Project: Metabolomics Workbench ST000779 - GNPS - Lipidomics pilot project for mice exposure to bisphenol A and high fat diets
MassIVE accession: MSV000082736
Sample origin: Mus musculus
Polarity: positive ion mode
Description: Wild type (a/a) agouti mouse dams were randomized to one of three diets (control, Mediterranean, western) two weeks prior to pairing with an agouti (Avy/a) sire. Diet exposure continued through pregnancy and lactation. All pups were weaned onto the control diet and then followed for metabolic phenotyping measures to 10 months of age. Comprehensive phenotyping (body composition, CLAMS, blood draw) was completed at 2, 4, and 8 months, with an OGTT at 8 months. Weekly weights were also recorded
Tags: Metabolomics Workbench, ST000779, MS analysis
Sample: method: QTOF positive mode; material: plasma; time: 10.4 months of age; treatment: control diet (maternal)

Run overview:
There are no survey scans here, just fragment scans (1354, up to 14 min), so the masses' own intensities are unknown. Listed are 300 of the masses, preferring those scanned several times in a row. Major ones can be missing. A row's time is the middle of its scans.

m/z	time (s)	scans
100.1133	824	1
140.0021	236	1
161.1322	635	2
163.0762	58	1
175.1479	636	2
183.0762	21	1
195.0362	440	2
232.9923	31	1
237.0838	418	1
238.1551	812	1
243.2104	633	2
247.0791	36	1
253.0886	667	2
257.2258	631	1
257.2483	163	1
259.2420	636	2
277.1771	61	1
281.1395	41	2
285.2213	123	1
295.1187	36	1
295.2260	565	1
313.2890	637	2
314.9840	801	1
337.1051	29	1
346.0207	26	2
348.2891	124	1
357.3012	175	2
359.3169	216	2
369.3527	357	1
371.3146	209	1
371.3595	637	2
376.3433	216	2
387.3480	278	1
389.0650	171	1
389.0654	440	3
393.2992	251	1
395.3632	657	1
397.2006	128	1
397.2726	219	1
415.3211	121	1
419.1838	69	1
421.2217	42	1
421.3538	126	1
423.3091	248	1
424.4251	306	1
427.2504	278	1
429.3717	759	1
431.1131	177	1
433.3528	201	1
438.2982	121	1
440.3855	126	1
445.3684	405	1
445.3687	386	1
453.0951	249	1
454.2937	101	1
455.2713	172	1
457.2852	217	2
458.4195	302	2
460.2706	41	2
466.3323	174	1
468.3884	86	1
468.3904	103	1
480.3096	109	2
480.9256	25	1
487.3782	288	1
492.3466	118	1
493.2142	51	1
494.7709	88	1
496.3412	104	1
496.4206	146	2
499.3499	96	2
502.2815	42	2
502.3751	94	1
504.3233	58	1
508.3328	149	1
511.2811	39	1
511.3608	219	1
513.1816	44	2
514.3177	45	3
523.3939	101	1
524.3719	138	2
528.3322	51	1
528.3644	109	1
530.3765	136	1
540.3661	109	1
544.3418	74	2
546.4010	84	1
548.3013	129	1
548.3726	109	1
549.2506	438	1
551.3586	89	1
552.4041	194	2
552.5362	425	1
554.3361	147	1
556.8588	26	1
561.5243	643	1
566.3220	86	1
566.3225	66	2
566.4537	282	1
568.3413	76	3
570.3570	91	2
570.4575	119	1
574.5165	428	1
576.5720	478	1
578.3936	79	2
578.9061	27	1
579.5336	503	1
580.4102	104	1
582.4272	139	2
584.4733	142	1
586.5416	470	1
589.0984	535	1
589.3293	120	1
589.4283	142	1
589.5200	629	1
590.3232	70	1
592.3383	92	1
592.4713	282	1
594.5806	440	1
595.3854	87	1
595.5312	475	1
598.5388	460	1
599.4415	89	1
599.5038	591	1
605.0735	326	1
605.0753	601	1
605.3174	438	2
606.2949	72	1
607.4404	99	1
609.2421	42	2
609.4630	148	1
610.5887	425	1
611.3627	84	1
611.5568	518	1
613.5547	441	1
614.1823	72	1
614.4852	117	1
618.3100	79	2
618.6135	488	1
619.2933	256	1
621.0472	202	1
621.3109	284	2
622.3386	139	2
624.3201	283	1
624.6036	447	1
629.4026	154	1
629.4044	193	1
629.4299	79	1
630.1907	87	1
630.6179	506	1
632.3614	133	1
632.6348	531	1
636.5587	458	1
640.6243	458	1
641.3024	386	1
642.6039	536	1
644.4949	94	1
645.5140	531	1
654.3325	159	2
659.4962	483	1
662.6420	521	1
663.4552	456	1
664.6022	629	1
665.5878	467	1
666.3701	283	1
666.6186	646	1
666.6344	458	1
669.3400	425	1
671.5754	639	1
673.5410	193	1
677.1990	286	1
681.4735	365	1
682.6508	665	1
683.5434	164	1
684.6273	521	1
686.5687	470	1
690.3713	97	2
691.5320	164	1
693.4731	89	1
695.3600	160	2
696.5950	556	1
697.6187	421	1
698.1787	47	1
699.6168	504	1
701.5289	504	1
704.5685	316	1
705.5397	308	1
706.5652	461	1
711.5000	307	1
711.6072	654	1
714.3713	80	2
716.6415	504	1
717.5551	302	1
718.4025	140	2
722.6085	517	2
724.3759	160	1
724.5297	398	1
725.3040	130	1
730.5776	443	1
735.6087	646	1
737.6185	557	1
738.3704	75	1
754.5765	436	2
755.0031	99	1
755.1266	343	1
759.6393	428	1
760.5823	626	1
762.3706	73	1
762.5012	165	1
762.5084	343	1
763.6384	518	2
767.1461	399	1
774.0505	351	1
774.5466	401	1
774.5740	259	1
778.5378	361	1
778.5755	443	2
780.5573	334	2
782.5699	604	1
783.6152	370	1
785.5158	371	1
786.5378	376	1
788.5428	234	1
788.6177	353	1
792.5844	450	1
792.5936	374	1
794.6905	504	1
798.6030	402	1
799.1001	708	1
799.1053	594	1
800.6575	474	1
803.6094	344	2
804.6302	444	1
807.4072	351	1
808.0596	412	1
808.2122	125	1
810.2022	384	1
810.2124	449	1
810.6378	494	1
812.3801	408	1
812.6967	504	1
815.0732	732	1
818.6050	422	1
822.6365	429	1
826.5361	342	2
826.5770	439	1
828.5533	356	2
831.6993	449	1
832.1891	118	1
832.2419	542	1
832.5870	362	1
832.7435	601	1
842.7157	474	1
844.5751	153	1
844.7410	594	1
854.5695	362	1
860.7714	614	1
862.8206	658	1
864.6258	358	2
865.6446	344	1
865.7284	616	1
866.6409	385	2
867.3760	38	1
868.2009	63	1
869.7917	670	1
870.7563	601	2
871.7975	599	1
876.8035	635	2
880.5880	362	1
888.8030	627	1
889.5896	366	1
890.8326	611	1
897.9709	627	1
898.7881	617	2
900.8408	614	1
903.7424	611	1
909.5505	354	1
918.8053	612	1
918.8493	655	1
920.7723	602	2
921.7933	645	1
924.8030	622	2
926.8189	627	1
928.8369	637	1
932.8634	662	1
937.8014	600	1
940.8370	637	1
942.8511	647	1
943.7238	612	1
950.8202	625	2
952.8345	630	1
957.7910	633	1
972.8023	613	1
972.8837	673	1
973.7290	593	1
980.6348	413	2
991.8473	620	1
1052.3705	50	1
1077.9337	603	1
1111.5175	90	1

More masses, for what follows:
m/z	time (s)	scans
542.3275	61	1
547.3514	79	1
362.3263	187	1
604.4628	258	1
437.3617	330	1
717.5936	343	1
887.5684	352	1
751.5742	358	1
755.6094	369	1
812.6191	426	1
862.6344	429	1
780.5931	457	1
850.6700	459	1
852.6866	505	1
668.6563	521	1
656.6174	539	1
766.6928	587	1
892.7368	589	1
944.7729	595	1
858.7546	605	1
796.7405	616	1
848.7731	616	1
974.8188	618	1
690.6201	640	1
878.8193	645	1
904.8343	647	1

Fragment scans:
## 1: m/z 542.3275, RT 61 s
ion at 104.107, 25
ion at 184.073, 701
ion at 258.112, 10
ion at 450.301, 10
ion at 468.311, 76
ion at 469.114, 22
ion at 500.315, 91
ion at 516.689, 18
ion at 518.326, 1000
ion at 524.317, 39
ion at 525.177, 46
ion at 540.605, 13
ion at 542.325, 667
Lipid: LPC 20:5 (C28H48NO7P, [M+H]+).
Fragment ions: 184.073: C5H15NO4P+ | 500.315: C26H47NO6P+ (loss of C2H2O) | 542.325: precursor

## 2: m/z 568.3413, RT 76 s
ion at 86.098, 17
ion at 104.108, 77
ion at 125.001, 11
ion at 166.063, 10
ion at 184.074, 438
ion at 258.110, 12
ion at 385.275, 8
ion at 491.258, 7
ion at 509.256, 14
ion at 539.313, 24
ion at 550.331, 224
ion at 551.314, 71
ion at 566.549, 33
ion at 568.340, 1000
Level 3: LPC 22:6 | C30H50NO7P | [M+H]+. The chain is known only by its carbons and double bonds.
Fragment ions: 104.108: C5H14NO+ | 184.074: C5H15NO4P+ | 539.313: C29H48O7P+ (loss of CH3N) | 550.331: C30H49NO6P+ (loss of H2O) | 551.314: C30H48O7P+ (loss of NH3) | 568.340: precursor

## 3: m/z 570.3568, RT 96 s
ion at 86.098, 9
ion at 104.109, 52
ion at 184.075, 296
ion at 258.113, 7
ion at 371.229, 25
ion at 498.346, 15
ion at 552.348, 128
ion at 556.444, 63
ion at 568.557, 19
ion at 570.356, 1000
Level 3: LPC 22:5 | C30H52NO7P | [M+H]+. The chain is known only by its carbons and double bonds.
Fragment ions: 184.075: C5H15NO4P+ | 552.348: C30H51NO6P+ (loss of H2O) | 570.356: precursor

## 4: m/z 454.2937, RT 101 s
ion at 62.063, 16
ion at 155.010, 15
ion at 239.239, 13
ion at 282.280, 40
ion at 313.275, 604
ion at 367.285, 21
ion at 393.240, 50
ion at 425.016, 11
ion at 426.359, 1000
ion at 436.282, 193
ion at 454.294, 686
Lipid: LPE 16:0 (C21H44NO7P, [M+H]+).
Fragment ions: 282.280: C18H36NO+ (loss of C3H9O6P) | 313.275: C19H37O3+ (loss of C2H8NO4P) | 393.240: C19H38O6P+ (loss of C2H7NO) | 436.282: C21H43NO6P+ (loss of H2O) | 454.294: precursor

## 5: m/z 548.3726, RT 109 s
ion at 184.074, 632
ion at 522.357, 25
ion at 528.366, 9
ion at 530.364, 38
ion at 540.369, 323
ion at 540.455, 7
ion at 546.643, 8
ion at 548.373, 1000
Likely the lipid LPC 20:2 (C28H54NO7P, [M+H]+).
Fragment ions: 184.074: C5H15NO4P+ | 522.357: C26H53NO7P+ (loss of C2H2) | 530.364: C28H53NO6P+ (loss of H2O) | 548.373: precursor

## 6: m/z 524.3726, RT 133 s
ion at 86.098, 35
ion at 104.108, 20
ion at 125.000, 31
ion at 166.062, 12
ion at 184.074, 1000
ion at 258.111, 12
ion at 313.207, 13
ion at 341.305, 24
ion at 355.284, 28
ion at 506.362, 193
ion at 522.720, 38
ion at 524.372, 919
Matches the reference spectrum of LPC 18:0: C26H54NO7P, ion [M+H]+. Branching and the place of the chain on the backbone are not determined. Compound class: lysophosphatidylcholine.
Fragment ions: 104.108: C5H14NO+ | 184.074: C5H15NO4P+ | 506.362: C26H53NO6P+ (loss of H2O) | 524.372: precursor

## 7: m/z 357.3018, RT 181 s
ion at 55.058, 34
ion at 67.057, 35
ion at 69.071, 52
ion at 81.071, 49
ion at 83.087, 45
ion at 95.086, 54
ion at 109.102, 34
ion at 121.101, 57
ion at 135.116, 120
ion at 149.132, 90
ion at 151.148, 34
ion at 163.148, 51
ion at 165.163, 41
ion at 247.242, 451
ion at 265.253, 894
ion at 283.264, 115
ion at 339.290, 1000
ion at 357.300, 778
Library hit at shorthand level: MG 18:1 | C21H40O4 | [M+H]+.
Fragment ions: 83.087: C6H11+ | 95.086: C7H11+ | 109.102: C8H13+ | 247.242: C18H31+ | 265.253: C18H33O+ (loss of C3H8O3) | 283.264: C18H35O2+ (loss of C3H6O2) | 339.290: C21H39O3+ (loss of H2O) | 357.300: precursor

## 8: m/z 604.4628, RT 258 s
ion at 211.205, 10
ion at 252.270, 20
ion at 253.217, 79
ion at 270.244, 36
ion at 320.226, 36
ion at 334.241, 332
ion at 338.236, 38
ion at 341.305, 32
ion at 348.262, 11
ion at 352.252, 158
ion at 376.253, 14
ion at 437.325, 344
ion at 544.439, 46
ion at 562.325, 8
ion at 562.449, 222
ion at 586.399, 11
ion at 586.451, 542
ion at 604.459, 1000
Tentatively CCCCCCCCC=CCCCCCCCCC(O)C(=O)NC(CS(=O)(=O)O)C(O)CCCCCCCCCC or a related isomer (C33H65NO6S, [M+H]+). Class: Fatty Acyls.
Fragment ions: 253.217: C16H29O2+ | 270.244: C16H32NO2+ | 320.226: C16H34NO3S+ | 334.241: C17H36NO3S+ | 338.236: C16H36NO4S+ | 341.305: C21H41O3+ | 352.252: C17H38NO4S+ | 544.439: C31H62NO4S+ (loss of C2H4O2) | 562.449: C31H64NO5S+ (loss of C2H2O) | 586.451: C33H64NO5S+ (loss of H2O) | 604.459: precursor

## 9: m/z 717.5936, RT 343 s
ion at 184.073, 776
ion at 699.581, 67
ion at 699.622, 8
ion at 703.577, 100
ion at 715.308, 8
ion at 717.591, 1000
Lipid: SM 35:1;O2 (C40H81N2O6P, [M+H]+).
Fragment ions: 699.581: C40H80N2O5P+ (loss of H2O) | 703.577: C39H80N2O6P+ (loss of CH2) | 717.591: precursor

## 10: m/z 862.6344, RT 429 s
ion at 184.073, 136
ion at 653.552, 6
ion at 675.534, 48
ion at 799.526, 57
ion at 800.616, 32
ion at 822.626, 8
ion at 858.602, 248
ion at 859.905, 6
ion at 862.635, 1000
PC 42:6, C50H88NO8P, [M+H]+; phosphatidylcholine by its class-specific fragments. Only the total of carbons and double bonds is known.
Fragment ions: 184.073: C5H15NO4P+ | 675.534: C38H76O7P+ (loss of C12H13NO) | 862.635: precursor

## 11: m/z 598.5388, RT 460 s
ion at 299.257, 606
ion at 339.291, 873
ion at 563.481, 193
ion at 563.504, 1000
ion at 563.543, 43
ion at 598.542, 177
diacylglycerol; DG 15:0_18:1; C36H68O5; [M+NH4]+.
Fragment ions: 299.257: C18H35O3+ | 339.291: C21H39O3+ | 563.504: C36H67O4+ (loss of H2O + NH3) | 598.542: precursor

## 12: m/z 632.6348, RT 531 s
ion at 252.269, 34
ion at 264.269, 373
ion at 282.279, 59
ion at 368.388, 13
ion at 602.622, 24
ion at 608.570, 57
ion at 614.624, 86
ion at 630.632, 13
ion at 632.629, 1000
ceramide; Cer 18:1;O2/24:0; C42H83NO3; [M+H-H2O]+.
Fragment ions: 252.269: C17H34N+ | 264.269: C18H34N+ | 282.279: C18H36NO+ | 614.624: C42H80NO+ (loss of H2O) | 632.629: precursor

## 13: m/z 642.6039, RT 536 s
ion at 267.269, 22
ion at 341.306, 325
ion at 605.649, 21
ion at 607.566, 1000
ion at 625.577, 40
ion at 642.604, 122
diacylglycerol; DG 18:0_18:0; C39H76O5; [M+NH4]+.
Fragment ions: 341.306: C21H41O3+ | 607.566: C39H75O4+ (loss of H2O + NH3) | 625.577: C39H77O5+ (loss of NH3) | 642.604: precursor

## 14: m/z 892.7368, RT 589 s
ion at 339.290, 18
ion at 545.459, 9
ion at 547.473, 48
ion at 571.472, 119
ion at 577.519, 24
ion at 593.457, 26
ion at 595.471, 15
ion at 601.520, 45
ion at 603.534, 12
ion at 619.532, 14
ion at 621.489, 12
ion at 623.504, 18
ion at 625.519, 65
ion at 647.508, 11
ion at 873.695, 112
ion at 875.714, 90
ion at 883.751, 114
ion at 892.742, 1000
Lipid: TG 54:8 (C57H94O6, [M+NH4]+).
Fragment ions: 339.290: C21H39O3+ | 545.459: C35H61O4+ | 547.473: C35H63O4+ | 571.472: C37H63O4+ | 577.519: C37H69O4+ | 593.457: C39H61O4+ | 601.520: C39H69O4+ | 603.534: C39H71O4+ | 619.532: C39H71O5+ | 621.489: C41H65O4+ | 623.504: C41H67O4+ | 625.519: C41H69O4+ | 647.508: C43H67O4+ | 875.714: C57H95O6+ (loss of NH3) | 892.742: precursor

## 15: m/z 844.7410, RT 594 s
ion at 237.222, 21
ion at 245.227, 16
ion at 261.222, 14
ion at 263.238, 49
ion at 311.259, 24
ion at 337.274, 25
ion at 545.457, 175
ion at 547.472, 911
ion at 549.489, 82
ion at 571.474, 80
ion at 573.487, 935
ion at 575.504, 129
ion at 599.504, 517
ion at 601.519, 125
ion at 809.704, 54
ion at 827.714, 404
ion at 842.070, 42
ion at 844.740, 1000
triacylglycerol; TG 50:4; C53H94O6; [M+NH4]+.
Fragment ions: 263.238: C18H31O+ | 545.457: C35H61O4+ | 547.472: C35H63O4+ | 549.489: C35H65O4+ | 571.474: C37H63O4+ | 573.487: C37H65O4+ | 575.504: C37H67O4+ | 599.504: C39H67O4+ | 601.519: C39H69O4+ | 809.704: C53H93O5+ (loss of H2O + NH3) | 827.714: C53H95O6+ (loss of NH3) | 844.740: precursor

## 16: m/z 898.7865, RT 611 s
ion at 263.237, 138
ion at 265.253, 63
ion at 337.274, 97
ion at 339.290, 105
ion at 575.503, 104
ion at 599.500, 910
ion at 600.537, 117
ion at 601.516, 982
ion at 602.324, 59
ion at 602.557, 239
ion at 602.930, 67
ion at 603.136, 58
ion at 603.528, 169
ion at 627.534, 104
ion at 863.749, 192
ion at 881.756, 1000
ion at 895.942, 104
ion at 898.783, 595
[M+NH4]+ of TG 54:5, C57H100O6 (rule-based lipid annotation).
Fragment ions: 263.237: C18H31O+ | 265.253: C18H33O+ | 337.274: C21H37O3+ | 339.290: C21H39O3+ | 575.503: C37H67O4+ | 600.537: C39H70NO3+ | 627.534: C41H71O4+ | 863.749: C57H99O5+ (loss of H2O + NH3) | 898.783: precursor

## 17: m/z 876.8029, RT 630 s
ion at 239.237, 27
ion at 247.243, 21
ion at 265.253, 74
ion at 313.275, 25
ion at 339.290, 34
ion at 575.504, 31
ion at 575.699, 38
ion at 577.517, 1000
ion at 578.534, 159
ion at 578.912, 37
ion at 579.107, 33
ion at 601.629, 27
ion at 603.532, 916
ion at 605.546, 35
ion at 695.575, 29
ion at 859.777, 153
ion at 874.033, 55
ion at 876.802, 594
Level 3: TG 52:2 | C55H102O6 | [M+NH4]+. Sum composition; the individual chains are not resolved.
Fragment ions: 265.253: C18H33O+ | 859.777: C55H103O6+ (loss of NH3) | 876.802: precursor

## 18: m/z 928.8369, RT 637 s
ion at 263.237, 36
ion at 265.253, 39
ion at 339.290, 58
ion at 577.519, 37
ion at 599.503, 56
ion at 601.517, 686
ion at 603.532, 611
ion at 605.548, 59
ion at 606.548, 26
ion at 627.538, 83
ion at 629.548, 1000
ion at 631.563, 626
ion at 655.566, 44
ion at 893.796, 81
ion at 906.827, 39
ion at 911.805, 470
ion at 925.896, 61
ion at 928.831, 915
Lipid: TG 56:4 (C59H106O6, [M+NH4]+).
Fragment ions: 339.290: C21H39O3+ | 599.503: C39H67O4+ | 627.538: C41H71O4+ | 655.566: C43H75O4+ | 893.796: C59H105O5+ (loss of H2O + NH3) | 911.805: C59H107O6+ (loss of NH3) | 928.831: precursor

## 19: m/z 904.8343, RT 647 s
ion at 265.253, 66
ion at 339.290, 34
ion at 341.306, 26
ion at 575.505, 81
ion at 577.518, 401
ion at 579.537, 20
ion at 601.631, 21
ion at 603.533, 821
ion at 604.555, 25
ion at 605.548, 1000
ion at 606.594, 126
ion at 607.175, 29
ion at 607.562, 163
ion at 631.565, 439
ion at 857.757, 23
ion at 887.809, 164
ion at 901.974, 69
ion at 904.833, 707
Level 3: TG 54:2 | C57H106O6 | [M+NH4]+.
Fragment ions: 265.253: C18H33O+ | 575.505: C37H67O4+ | 577.518: C37H69O4+ | 631.565: C41H75O4+ | 887.809: C57H107O6+ (loss of NH3) | 904.833: precursor

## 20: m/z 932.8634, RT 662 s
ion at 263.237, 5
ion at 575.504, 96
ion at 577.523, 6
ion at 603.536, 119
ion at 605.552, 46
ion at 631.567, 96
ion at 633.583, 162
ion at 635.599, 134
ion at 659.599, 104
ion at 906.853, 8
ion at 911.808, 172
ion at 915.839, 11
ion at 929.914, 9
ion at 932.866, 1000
[M+NH4]+ of TG 56:2, C59H110O6 (rule-based lipid annotation).
Fragment ions: 575.504: C37H67O4+ | 603.536: C39H71O4+ | 605.552: C39H73O4+ | 631.567: C41H75O4+ | 633.583: C41H77O4+ | 635.599: C41H79O4+ | 659.599: C43H79O4+ | 906.853: C57H112NO6+ (loss of C2H2) | 915.839: C59H111O6+ (loss of NH3) | 932.866: precursor

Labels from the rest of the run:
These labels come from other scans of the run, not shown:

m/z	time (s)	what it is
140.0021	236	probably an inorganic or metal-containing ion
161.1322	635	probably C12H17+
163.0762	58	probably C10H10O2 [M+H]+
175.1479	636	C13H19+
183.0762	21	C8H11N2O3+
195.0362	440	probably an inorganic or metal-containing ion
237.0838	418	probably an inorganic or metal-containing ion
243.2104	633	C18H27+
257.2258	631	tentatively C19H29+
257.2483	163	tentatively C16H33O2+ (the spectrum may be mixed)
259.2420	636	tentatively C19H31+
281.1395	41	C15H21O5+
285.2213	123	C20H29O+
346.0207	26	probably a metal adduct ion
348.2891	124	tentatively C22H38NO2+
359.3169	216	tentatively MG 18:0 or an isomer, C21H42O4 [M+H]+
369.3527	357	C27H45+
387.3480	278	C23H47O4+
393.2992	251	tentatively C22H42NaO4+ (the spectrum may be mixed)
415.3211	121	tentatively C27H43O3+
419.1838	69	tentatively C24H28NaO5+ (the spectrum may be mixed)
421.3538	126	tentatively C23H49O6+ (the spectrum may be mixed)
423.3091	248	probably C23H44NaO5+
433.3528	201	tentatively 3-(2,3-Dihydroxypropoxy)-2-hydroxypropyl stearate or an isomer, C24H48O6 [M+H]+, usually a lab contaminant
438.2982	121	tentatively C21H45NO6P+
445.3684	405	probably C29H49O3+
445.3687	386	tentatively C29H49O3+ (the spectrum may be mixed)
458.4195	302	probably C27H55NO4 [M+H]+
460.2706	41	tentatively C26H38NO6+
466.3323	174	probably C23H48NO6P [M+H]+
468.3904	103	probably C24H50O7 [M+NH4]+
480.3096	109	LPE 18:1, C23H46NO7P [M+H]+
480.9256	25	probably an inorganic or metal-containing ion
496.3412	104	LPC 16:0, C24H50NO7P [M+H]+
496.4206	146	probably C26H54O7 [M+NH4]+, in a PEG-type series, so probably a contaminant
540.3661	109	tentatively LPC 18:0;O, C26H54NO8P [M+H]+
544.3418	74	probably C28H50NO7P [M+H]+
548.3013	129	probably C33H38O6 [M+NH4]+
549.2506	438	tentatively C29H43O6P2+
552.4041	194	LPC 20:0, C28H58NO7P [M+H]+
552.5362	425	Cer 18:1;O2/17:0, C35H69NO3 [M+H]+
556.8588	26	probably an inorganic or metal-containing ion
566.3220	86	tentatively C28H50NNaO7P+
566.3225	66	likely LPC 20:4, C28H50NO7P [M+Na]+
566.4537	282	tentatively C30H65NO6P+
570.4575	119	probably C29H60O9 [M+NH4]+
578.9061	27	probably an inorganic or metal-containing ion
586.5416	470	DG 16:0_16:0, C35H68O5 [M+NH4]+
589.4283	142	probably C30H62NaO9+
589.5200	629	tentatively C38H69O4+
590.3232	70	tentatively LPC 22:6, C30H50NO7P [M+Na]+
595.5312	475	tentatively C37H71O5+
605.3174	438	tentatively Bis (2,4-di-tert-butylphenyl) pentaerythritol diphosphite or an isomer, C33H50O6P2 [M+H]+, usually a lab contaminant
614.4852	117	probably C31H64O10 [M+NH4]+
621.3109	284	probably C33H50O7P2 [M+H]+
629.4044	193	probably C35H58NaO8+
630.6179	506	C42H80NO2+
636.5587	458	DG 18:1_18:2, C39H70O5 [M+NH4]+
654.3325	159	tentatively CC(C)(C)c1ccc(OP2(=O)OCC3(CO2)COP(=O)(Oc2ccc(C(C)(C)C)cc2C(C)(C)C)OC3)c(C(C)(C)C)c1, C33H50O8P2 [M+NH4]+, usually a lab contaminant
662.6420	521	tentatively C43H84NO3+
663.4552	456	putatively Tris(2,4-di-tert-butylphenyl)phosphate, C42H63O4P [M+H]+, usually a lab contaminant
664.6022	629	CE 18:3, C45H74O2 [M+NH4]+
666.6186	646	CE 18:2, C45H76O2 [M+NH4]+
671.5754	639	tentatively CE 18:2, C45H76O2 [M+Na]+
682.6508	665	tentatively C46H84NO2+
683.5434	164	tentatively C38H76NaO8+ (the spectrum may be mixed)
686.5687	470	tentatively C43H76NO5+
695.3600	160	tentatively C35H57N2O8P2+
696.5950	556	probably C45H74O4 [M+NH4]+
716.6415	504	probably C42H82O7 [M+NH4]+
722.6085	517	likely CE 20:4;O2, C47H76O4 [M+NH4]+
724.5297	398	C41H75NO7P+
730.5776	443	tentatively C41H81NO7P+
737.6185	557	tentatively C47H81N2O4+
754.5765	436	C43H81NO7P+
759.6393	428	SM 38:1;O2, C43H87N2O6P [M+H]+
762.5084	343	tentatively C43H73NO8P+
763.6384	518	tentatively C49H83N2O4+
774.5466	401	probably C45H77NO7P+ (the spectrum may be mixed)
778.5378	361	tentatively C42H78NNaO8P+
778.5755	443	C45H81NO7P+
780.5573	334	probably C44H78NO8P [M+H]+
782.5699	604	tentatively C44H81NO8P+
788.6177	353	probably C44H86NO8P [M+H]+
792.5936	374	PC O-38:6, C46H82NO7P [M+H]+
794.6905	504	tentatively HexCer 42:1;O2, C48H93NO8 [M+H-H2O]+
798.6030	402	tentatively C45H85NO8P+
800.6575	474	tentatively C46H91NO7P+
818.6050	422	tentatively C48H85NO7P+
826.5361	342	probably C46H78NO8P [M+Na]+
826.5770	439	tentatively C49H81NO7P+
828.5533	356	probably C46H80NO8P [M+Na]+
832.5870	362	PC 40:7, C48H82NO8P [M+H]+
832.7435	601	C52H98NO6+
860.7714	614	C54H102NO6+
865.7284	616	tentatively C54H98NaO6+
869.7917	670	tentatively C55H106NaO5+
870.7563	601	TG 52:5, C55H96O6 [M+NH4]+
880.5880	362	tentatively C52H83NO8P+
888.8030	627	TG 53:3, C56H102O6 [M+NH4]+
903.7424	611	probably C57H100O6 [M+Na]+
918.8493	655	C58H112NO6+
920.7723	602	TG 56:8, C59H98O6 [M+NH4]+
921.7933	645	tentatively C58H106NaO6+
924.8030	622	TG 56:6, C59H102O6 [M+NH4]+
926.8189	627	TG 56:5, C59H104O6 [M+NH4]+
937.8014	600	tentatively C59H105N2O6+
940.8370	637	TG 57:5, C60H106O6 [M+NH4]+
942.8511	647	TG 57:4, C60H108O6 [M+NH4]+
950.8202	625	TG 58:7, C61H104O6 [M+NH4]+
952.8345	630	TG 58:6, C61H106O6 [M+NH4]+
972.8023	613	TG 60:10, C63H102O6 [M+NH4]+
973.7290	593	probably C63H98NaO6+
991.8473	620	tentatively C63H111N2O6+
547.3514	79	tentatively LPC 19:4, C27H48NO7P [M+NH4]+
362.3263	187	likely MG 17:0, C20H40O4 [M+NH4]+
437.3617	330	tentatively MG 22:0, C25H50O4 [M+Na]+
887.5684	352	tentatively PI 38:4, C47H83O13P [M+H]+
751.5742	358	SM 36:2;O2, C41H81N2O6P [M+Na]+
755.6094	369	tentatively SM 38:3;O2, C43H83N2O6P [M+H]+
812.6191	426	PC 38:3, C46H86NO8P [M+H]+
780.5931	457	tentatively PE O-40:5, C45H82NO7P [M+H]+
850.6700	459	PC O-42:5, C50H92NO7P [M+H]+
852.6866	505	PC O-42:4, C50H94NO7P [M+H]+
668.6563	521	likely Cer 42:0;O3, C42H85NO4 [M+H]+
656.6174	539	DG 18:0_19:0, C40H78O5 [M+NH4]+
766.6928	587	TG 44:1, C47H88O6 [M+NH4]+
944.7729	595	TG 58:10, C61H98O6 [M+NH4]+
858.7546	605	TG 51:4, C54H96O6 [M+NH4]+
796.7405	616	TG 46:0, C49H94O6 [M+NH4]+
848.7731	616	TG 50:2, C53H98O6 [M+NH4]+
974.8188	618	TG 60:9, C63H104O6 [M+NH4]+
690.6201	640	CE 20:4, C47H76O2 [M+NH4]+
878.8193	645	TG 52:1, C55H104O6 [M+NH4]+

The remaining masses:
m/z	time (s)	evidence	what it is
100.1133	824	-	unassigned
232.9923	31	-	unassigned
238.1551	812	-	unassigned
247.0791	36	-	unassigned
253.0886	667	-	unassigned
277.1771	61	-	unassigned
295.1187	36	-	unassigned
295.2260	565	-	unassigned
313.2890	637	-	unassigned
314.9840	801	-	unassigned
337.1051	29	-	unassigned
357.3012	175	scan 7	putatively MG 18:1, C21H40O4 [M+H]+
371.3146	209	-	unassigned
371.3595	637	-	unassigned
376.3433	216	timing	probably [M+NH4]+ of the molecule that gives 359.3169 (tentatively MG 18:0 or an isomer)
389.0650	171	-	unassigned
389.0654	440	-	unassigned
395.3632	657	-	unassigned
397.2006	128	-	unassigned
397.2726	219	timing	probably [M+K]+ of the molecule that gives 359.3169 (tentatively MG 18:0 or an isomer)
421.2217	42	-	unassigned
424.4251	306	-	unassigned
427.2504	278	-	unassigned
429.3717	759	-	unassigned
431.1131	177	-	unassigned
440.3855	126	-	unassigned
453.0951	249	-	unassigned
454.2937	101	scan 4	LPE 16:0, C21H44NO7P [M+H]+
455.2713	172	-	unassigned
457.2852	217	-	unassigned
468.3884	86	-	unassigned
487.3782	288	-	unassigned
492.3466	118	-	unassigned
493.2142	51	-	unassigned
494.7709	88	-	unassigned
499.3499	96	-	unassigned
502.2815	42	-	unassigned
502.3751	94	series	probably an ethoxylated polymer, in a series with steps of C2H4O
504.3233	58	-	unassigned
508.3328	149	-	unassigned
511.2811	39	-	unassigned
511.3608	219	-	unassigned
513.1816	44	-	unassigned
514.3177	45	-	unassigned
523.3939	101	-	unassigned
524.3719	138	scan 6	putatively LPC 18:0, C26H54NO7P [M+H]+
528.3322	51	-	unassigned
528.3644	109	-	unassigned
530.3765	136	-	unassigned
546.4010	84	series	probably an ethoxylated polymer, in a series with steps of C2H4O
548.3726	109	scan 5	likely LPC 20:2, C28H54NO7P [M+H]+
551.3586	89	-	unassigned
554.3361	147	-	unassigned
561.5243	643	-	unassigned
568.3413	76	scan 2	LPC 22:6, C30H50NO7P [M+H]+
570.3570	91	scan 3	LPC 22:5, C30H52NO7P [M+H]+
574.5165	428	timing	probably [M+Na]+ of the molecule that gives 552.5362 (Cer 18:1;O2/17:0)
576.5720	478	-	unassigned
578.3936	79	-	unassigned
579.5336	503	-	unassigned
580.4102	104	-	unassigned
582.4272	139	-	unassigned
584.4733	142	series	probably an ethoxylated polymer, in a series with steps of C2H4O
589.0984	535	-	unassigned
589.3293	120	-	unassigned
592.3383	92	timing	probably [M+Na]+ of the molecule that gives 570.3570 (LPC 22:5)
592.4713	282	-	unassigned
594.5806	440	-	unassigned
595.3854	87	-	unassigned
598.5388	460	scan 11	DG 15:0_18:1, C36H68O5 [M+NH4]+
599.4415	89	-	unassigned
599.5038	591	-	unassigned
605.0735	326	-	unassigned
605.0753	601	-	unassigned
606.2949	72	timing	probably [M+K]+ of the molecule that gives 568.3413 (LPC 22:6)
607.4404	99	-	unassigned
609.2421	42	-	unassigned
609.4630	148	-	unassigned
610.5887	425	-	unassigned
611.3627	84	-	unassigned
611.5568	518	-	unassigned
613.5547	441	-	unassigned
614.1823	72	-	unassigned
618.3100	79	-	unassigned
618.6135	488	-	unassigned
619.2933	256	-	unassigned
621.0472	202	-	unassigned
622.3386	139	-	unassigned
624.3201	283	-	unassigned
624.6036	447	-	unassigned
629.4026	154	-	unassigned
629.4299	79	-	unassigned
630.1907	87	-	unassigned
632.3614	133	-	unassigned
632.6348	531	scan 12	Cer 18:1;O2/24:0, C42H83NO3 [M+H-H2O]+
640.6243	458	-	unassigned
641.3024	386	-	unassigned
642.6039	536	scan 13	DG 18:0_18:0, C39H76O5 [M+NH4]+
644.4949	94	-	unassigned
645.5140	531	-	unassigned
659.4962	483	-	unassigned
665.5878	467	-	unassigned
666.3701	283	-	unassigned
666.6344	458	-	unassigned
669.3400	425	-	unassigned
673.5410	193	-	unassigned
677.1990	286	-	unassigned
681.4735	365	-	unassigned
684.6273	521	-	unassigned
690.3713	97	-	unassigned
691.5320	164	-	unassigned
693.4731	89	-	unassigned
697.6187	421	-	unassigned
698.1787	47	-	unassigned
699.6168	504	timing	probably [M+H]+ of the molecule that gives 716.6415 (C42H82O7)
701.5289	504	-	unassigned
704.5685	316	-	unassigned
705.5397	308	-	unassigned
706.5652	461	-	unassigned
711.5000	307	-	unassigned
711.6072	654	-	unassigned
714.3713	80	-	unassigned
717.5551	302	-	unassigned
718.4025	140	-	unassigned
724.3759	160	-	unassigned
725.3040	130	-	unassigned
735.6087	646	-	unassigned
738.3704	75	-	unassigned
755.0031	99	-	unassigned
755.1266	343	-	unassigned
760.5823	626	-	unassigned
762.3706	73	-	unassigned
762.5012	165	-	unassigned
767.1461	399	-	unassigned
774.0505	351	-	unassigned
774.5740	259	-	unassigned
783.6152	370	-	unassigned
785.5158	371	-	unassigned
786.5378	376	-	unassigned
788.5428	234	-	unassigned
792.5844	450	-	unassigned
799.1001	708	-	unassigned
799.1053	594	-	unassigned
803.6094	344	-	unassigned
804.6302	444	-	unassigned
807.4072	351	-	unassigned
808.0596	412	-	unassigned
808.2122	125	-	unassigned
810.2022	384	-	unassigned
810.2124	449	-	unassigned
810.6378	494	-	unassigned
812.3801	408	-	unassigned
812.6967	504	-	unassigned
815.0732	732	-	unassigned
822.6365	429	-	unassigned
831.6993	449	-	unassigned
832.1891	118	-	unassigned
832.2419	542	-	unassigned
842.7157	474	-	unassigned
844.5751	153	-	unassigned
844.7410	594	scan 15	TG 50:4, C53H94O6 [M+NH4]+
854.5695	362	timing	probably [M+Na]+ of the molecule that gives 832.5870 (PC 40:7)
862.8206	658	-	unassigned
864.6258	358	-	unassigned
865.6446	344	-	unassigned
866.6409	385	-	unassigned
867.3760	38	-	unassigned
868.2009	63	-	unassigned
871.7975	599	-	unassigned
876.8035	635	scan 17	TG 52:2, C55H102O6 [M+NH4]+
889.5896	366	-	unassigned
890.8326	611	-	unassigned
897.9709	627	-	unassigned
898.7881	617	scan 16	TG 54:5, C57H100O6 [M+NH4]+
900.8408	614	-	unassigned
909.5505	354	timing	probably [M+Na]+ of the molecule that gives 887.5684 (tentatively PI 38:4)
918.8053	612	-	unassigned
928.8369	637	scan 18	TG 56:4, C59H106O6 [M+NH4]+
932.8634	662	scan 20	TG 56:2, C59H110O6 [M+NH4]+
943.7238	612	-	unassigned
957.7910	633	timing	probably [M+Na]+ of the molecule that gives 952.8345 (TG 58:6)
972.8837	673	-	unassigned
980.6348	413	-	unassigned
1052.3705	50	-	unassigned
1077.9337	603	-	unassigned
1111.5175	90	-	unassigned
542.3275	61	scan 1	LPC 20:5, C28H48NO7P [M+H]+
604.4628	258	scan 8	tentatively CCCCCCCCC=CCCCCCCCCC(O)C(=O)NC(CS(=O)(=O)O)C(O)CCCCCCCCCC or an isomer, C33H65NO6S [M+H]+
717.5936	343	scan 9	SM 35:1;O2, C40H81N2O6P [M+H]+
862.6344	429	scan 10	PC 42:6, C50H88NO8P [M+H]+
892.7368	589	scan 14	TG 54:8, C57H94O6 [M+NH4]+
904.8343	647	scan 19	TG 54:2, C57H106O6 [M+NH4]+

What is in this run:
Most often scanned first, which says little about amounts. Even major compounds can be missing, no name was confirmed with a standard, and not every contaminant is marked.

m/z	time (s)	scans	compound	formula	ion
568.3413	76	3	LPC 22:6	C30H50NO7P	[M+H]+
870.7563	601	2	TG 52:5	C55H96O6	[M+NH4]+
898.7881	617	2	TG 54:5	C57H100O6	[M+NH4]+
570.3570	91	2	LPC 22:5	C30H52NO7P	[M+H]+
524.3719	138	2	putatively LPC 18:0	C26H54NO7P	[M+H]+
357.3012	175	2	putatively MG 18:1	C21H40O4	[M+H]+
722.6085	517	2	likely CE 20:4;O2	C47H76O4	[M+NH4]+
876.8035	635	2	TG 52:2	C55H102O6	[M+NH4]+
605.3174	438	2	tentatively Bis (2,4-di-tert-butylphenyl) pentaerythritol diphosphite or an isomer, usually a lab contaminant	C33H50O6P2	[M+H]+
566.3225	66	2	likely LPC 20:4	C28H50NO7P	[M+Na]+
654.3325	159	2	tentatively CC(C)(C)c1ccc(OP2(=O)OCC3(CO2)COP(=O)(Oc2ccc(C(C)(C)C)cc2C(C)(C)C)OC3)c(C(C)(C)C)c1, usually a lab contaminant	C33H50O8P2	[M+NH4]+
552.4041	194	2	LPC 20:0	C28H58NO7P	[M+H]+
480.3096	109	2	LPE 18:1	C23H46NO7P	[M+H]+
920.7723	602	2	TG 56:8	C59H98O6	[M+NH4]+
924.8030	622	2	TG 56:6	C59H102O6	[M+NH4]+
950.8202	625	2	TG 58:7	C61H104O6	[M+NH4]+
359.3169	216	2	tentatively MG 18:0 or an isomer	C21H42O4	[M+H]+
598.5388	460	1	DG 15:0_18:1	C36H68O5	[M+NH4]+
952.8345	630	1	TG 58:6	C61H106O6	[M+NH4]+
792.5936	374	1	PC O-38:6	C46H82NO7P	[M+H]+
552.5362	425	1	Cer 18:1;O2/17:0	C35H69NO3	[M+H]+
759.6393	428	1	SM 38:1;O2	C43H87N2O6P	[M+H]+
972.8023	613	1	TG 60:10	C63H102O6	[M+NH4]+
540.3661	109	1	tentatively LPC 18:0;O	C26H54NO8P	[M+H]+
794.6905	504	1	tentatively HexCer 42:1;O2	C48H93NO8	[M+H-H2O]+
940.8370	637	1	TG 57:5	C60H106O6	[M+NH4]+
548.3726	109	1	likely LPC 20:2	C28H54NO7P	[M+H]+
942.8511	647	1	TG 57:4	C60H108O6	[M+NH4]+
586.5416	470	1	DG 16:0_16:0	C35H68O5	[M+NH4]+
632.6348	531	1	Cer 18:1;O2/24:0	C42H83NO3	[M+H-H2O]+
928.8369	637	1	TG 56:4	C59H106O6	[M+NH4]+
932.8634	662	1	TG 56:2	C59H110O6	[M+NH4]+
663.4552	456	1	putatively Tris(2,4-di-tert-butylphenyl)phosphate, usually a lab contaminant	C42H63O4P	[M+H]+
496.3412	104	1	LPC 16:0	C24H50NO7P	[M+H]+
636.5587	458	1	DG 18:1_18:2	C39H70O5	[M+NH4]+
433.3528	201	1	tentatively 3-(2,3-Dihydroxypropoxy)-2-hydroxypropyl stearate or an isomer, usually a lab contaminant	C24H48O6	[M+H]+
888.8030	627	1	TG 53:3	C56H102O6	[M+NH4]+
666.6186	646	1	CE 18:2	C45H76O2	[M+NH4]+
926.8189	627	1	TG 56:5	C59H104O6	[M+NH4]+
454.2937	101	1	LPE 16:0	C21H44NO7P	[M+H]+
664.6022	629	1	CE 18:3	C45H74O2	[M+NH4]+
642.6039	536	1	DG 18:0_18:0	C39H76O5	[M+NH4]+
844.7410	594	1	TG 50:4	C53H94O6	[M+NH4]+
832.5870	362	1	PC 40:7	C48H82NO8P	[M+H]+
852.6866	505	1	PC O-42:4	C50H94NO7P	[M+H]+
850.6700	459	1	PC O-42:5	C50H92NO7P	[M+H]+
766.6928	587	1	TG 44:1	C47H88O6	[M+NH4]+
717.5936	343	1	SM 35:1;O2	C40H81N2O6P	[M+H]+
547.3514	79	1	tentatively LPC 19:4	C27H48NO7P	[M+NH4]+
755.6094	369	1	tentatively SM 38:3;O2	C43H83N2O6P	[M+H]+
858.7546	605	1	TG 51:4	C54H96O6	[M+NH4]+
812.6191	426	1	PC 38:3	C46H86NO8P	[M+H]+
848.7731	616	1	TG 50:2	C53H98O6	[M+NH4]+
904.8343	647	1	TG 54:2	C57H106O6	[M+NH4]+
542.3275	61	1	LPC 20:5	C28H48NO7P	[M+H]+
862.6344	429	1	PC 42:6	C50H88NO8P	[M+H]+
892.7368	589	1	TG 54:8	C57H94O6	[M+NH4]+
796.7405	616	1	TG 46:0	C49H94O6	[M+NH4]+
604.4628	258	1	tentatively CCCCCCCCC=CCCCCCCCCC(O)C(=O)NC(CS(=O)(=O)O)C(O)CCCCCCCCCC or an isomer	C33H65NO6S	[M+H]+
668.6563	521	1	likely Cer 42:0;O3	C42H85NO4	[M+H]+
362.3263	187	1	likely MG 17:0	C20H40O4	[M+NH4]+
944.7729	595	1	TG 58:10	C61H98O6	[M+NH4]+
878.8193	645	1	TG 52:1	C55H104O6	[M+NH4]+
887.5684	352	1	tentatively PI 38:4	C47H83O13P	[M+H]+
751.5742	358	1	SM 36:2;O2	C41H81N2O6P	[M+Na]+
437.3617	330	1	tentatively MG 22:0	C25H50O4	[M+Na]+
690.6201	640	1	CE 20:4	C47H76O2	[M+NH4]+
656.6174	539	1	DG 18:0_19:0	C40H78O5	[M+NH4]+
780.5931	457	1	tentatively PE O-40:5	C45H82NO7P	[M+H]+
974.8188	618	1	TG 60:9	C63H104O6	[M+NH4]+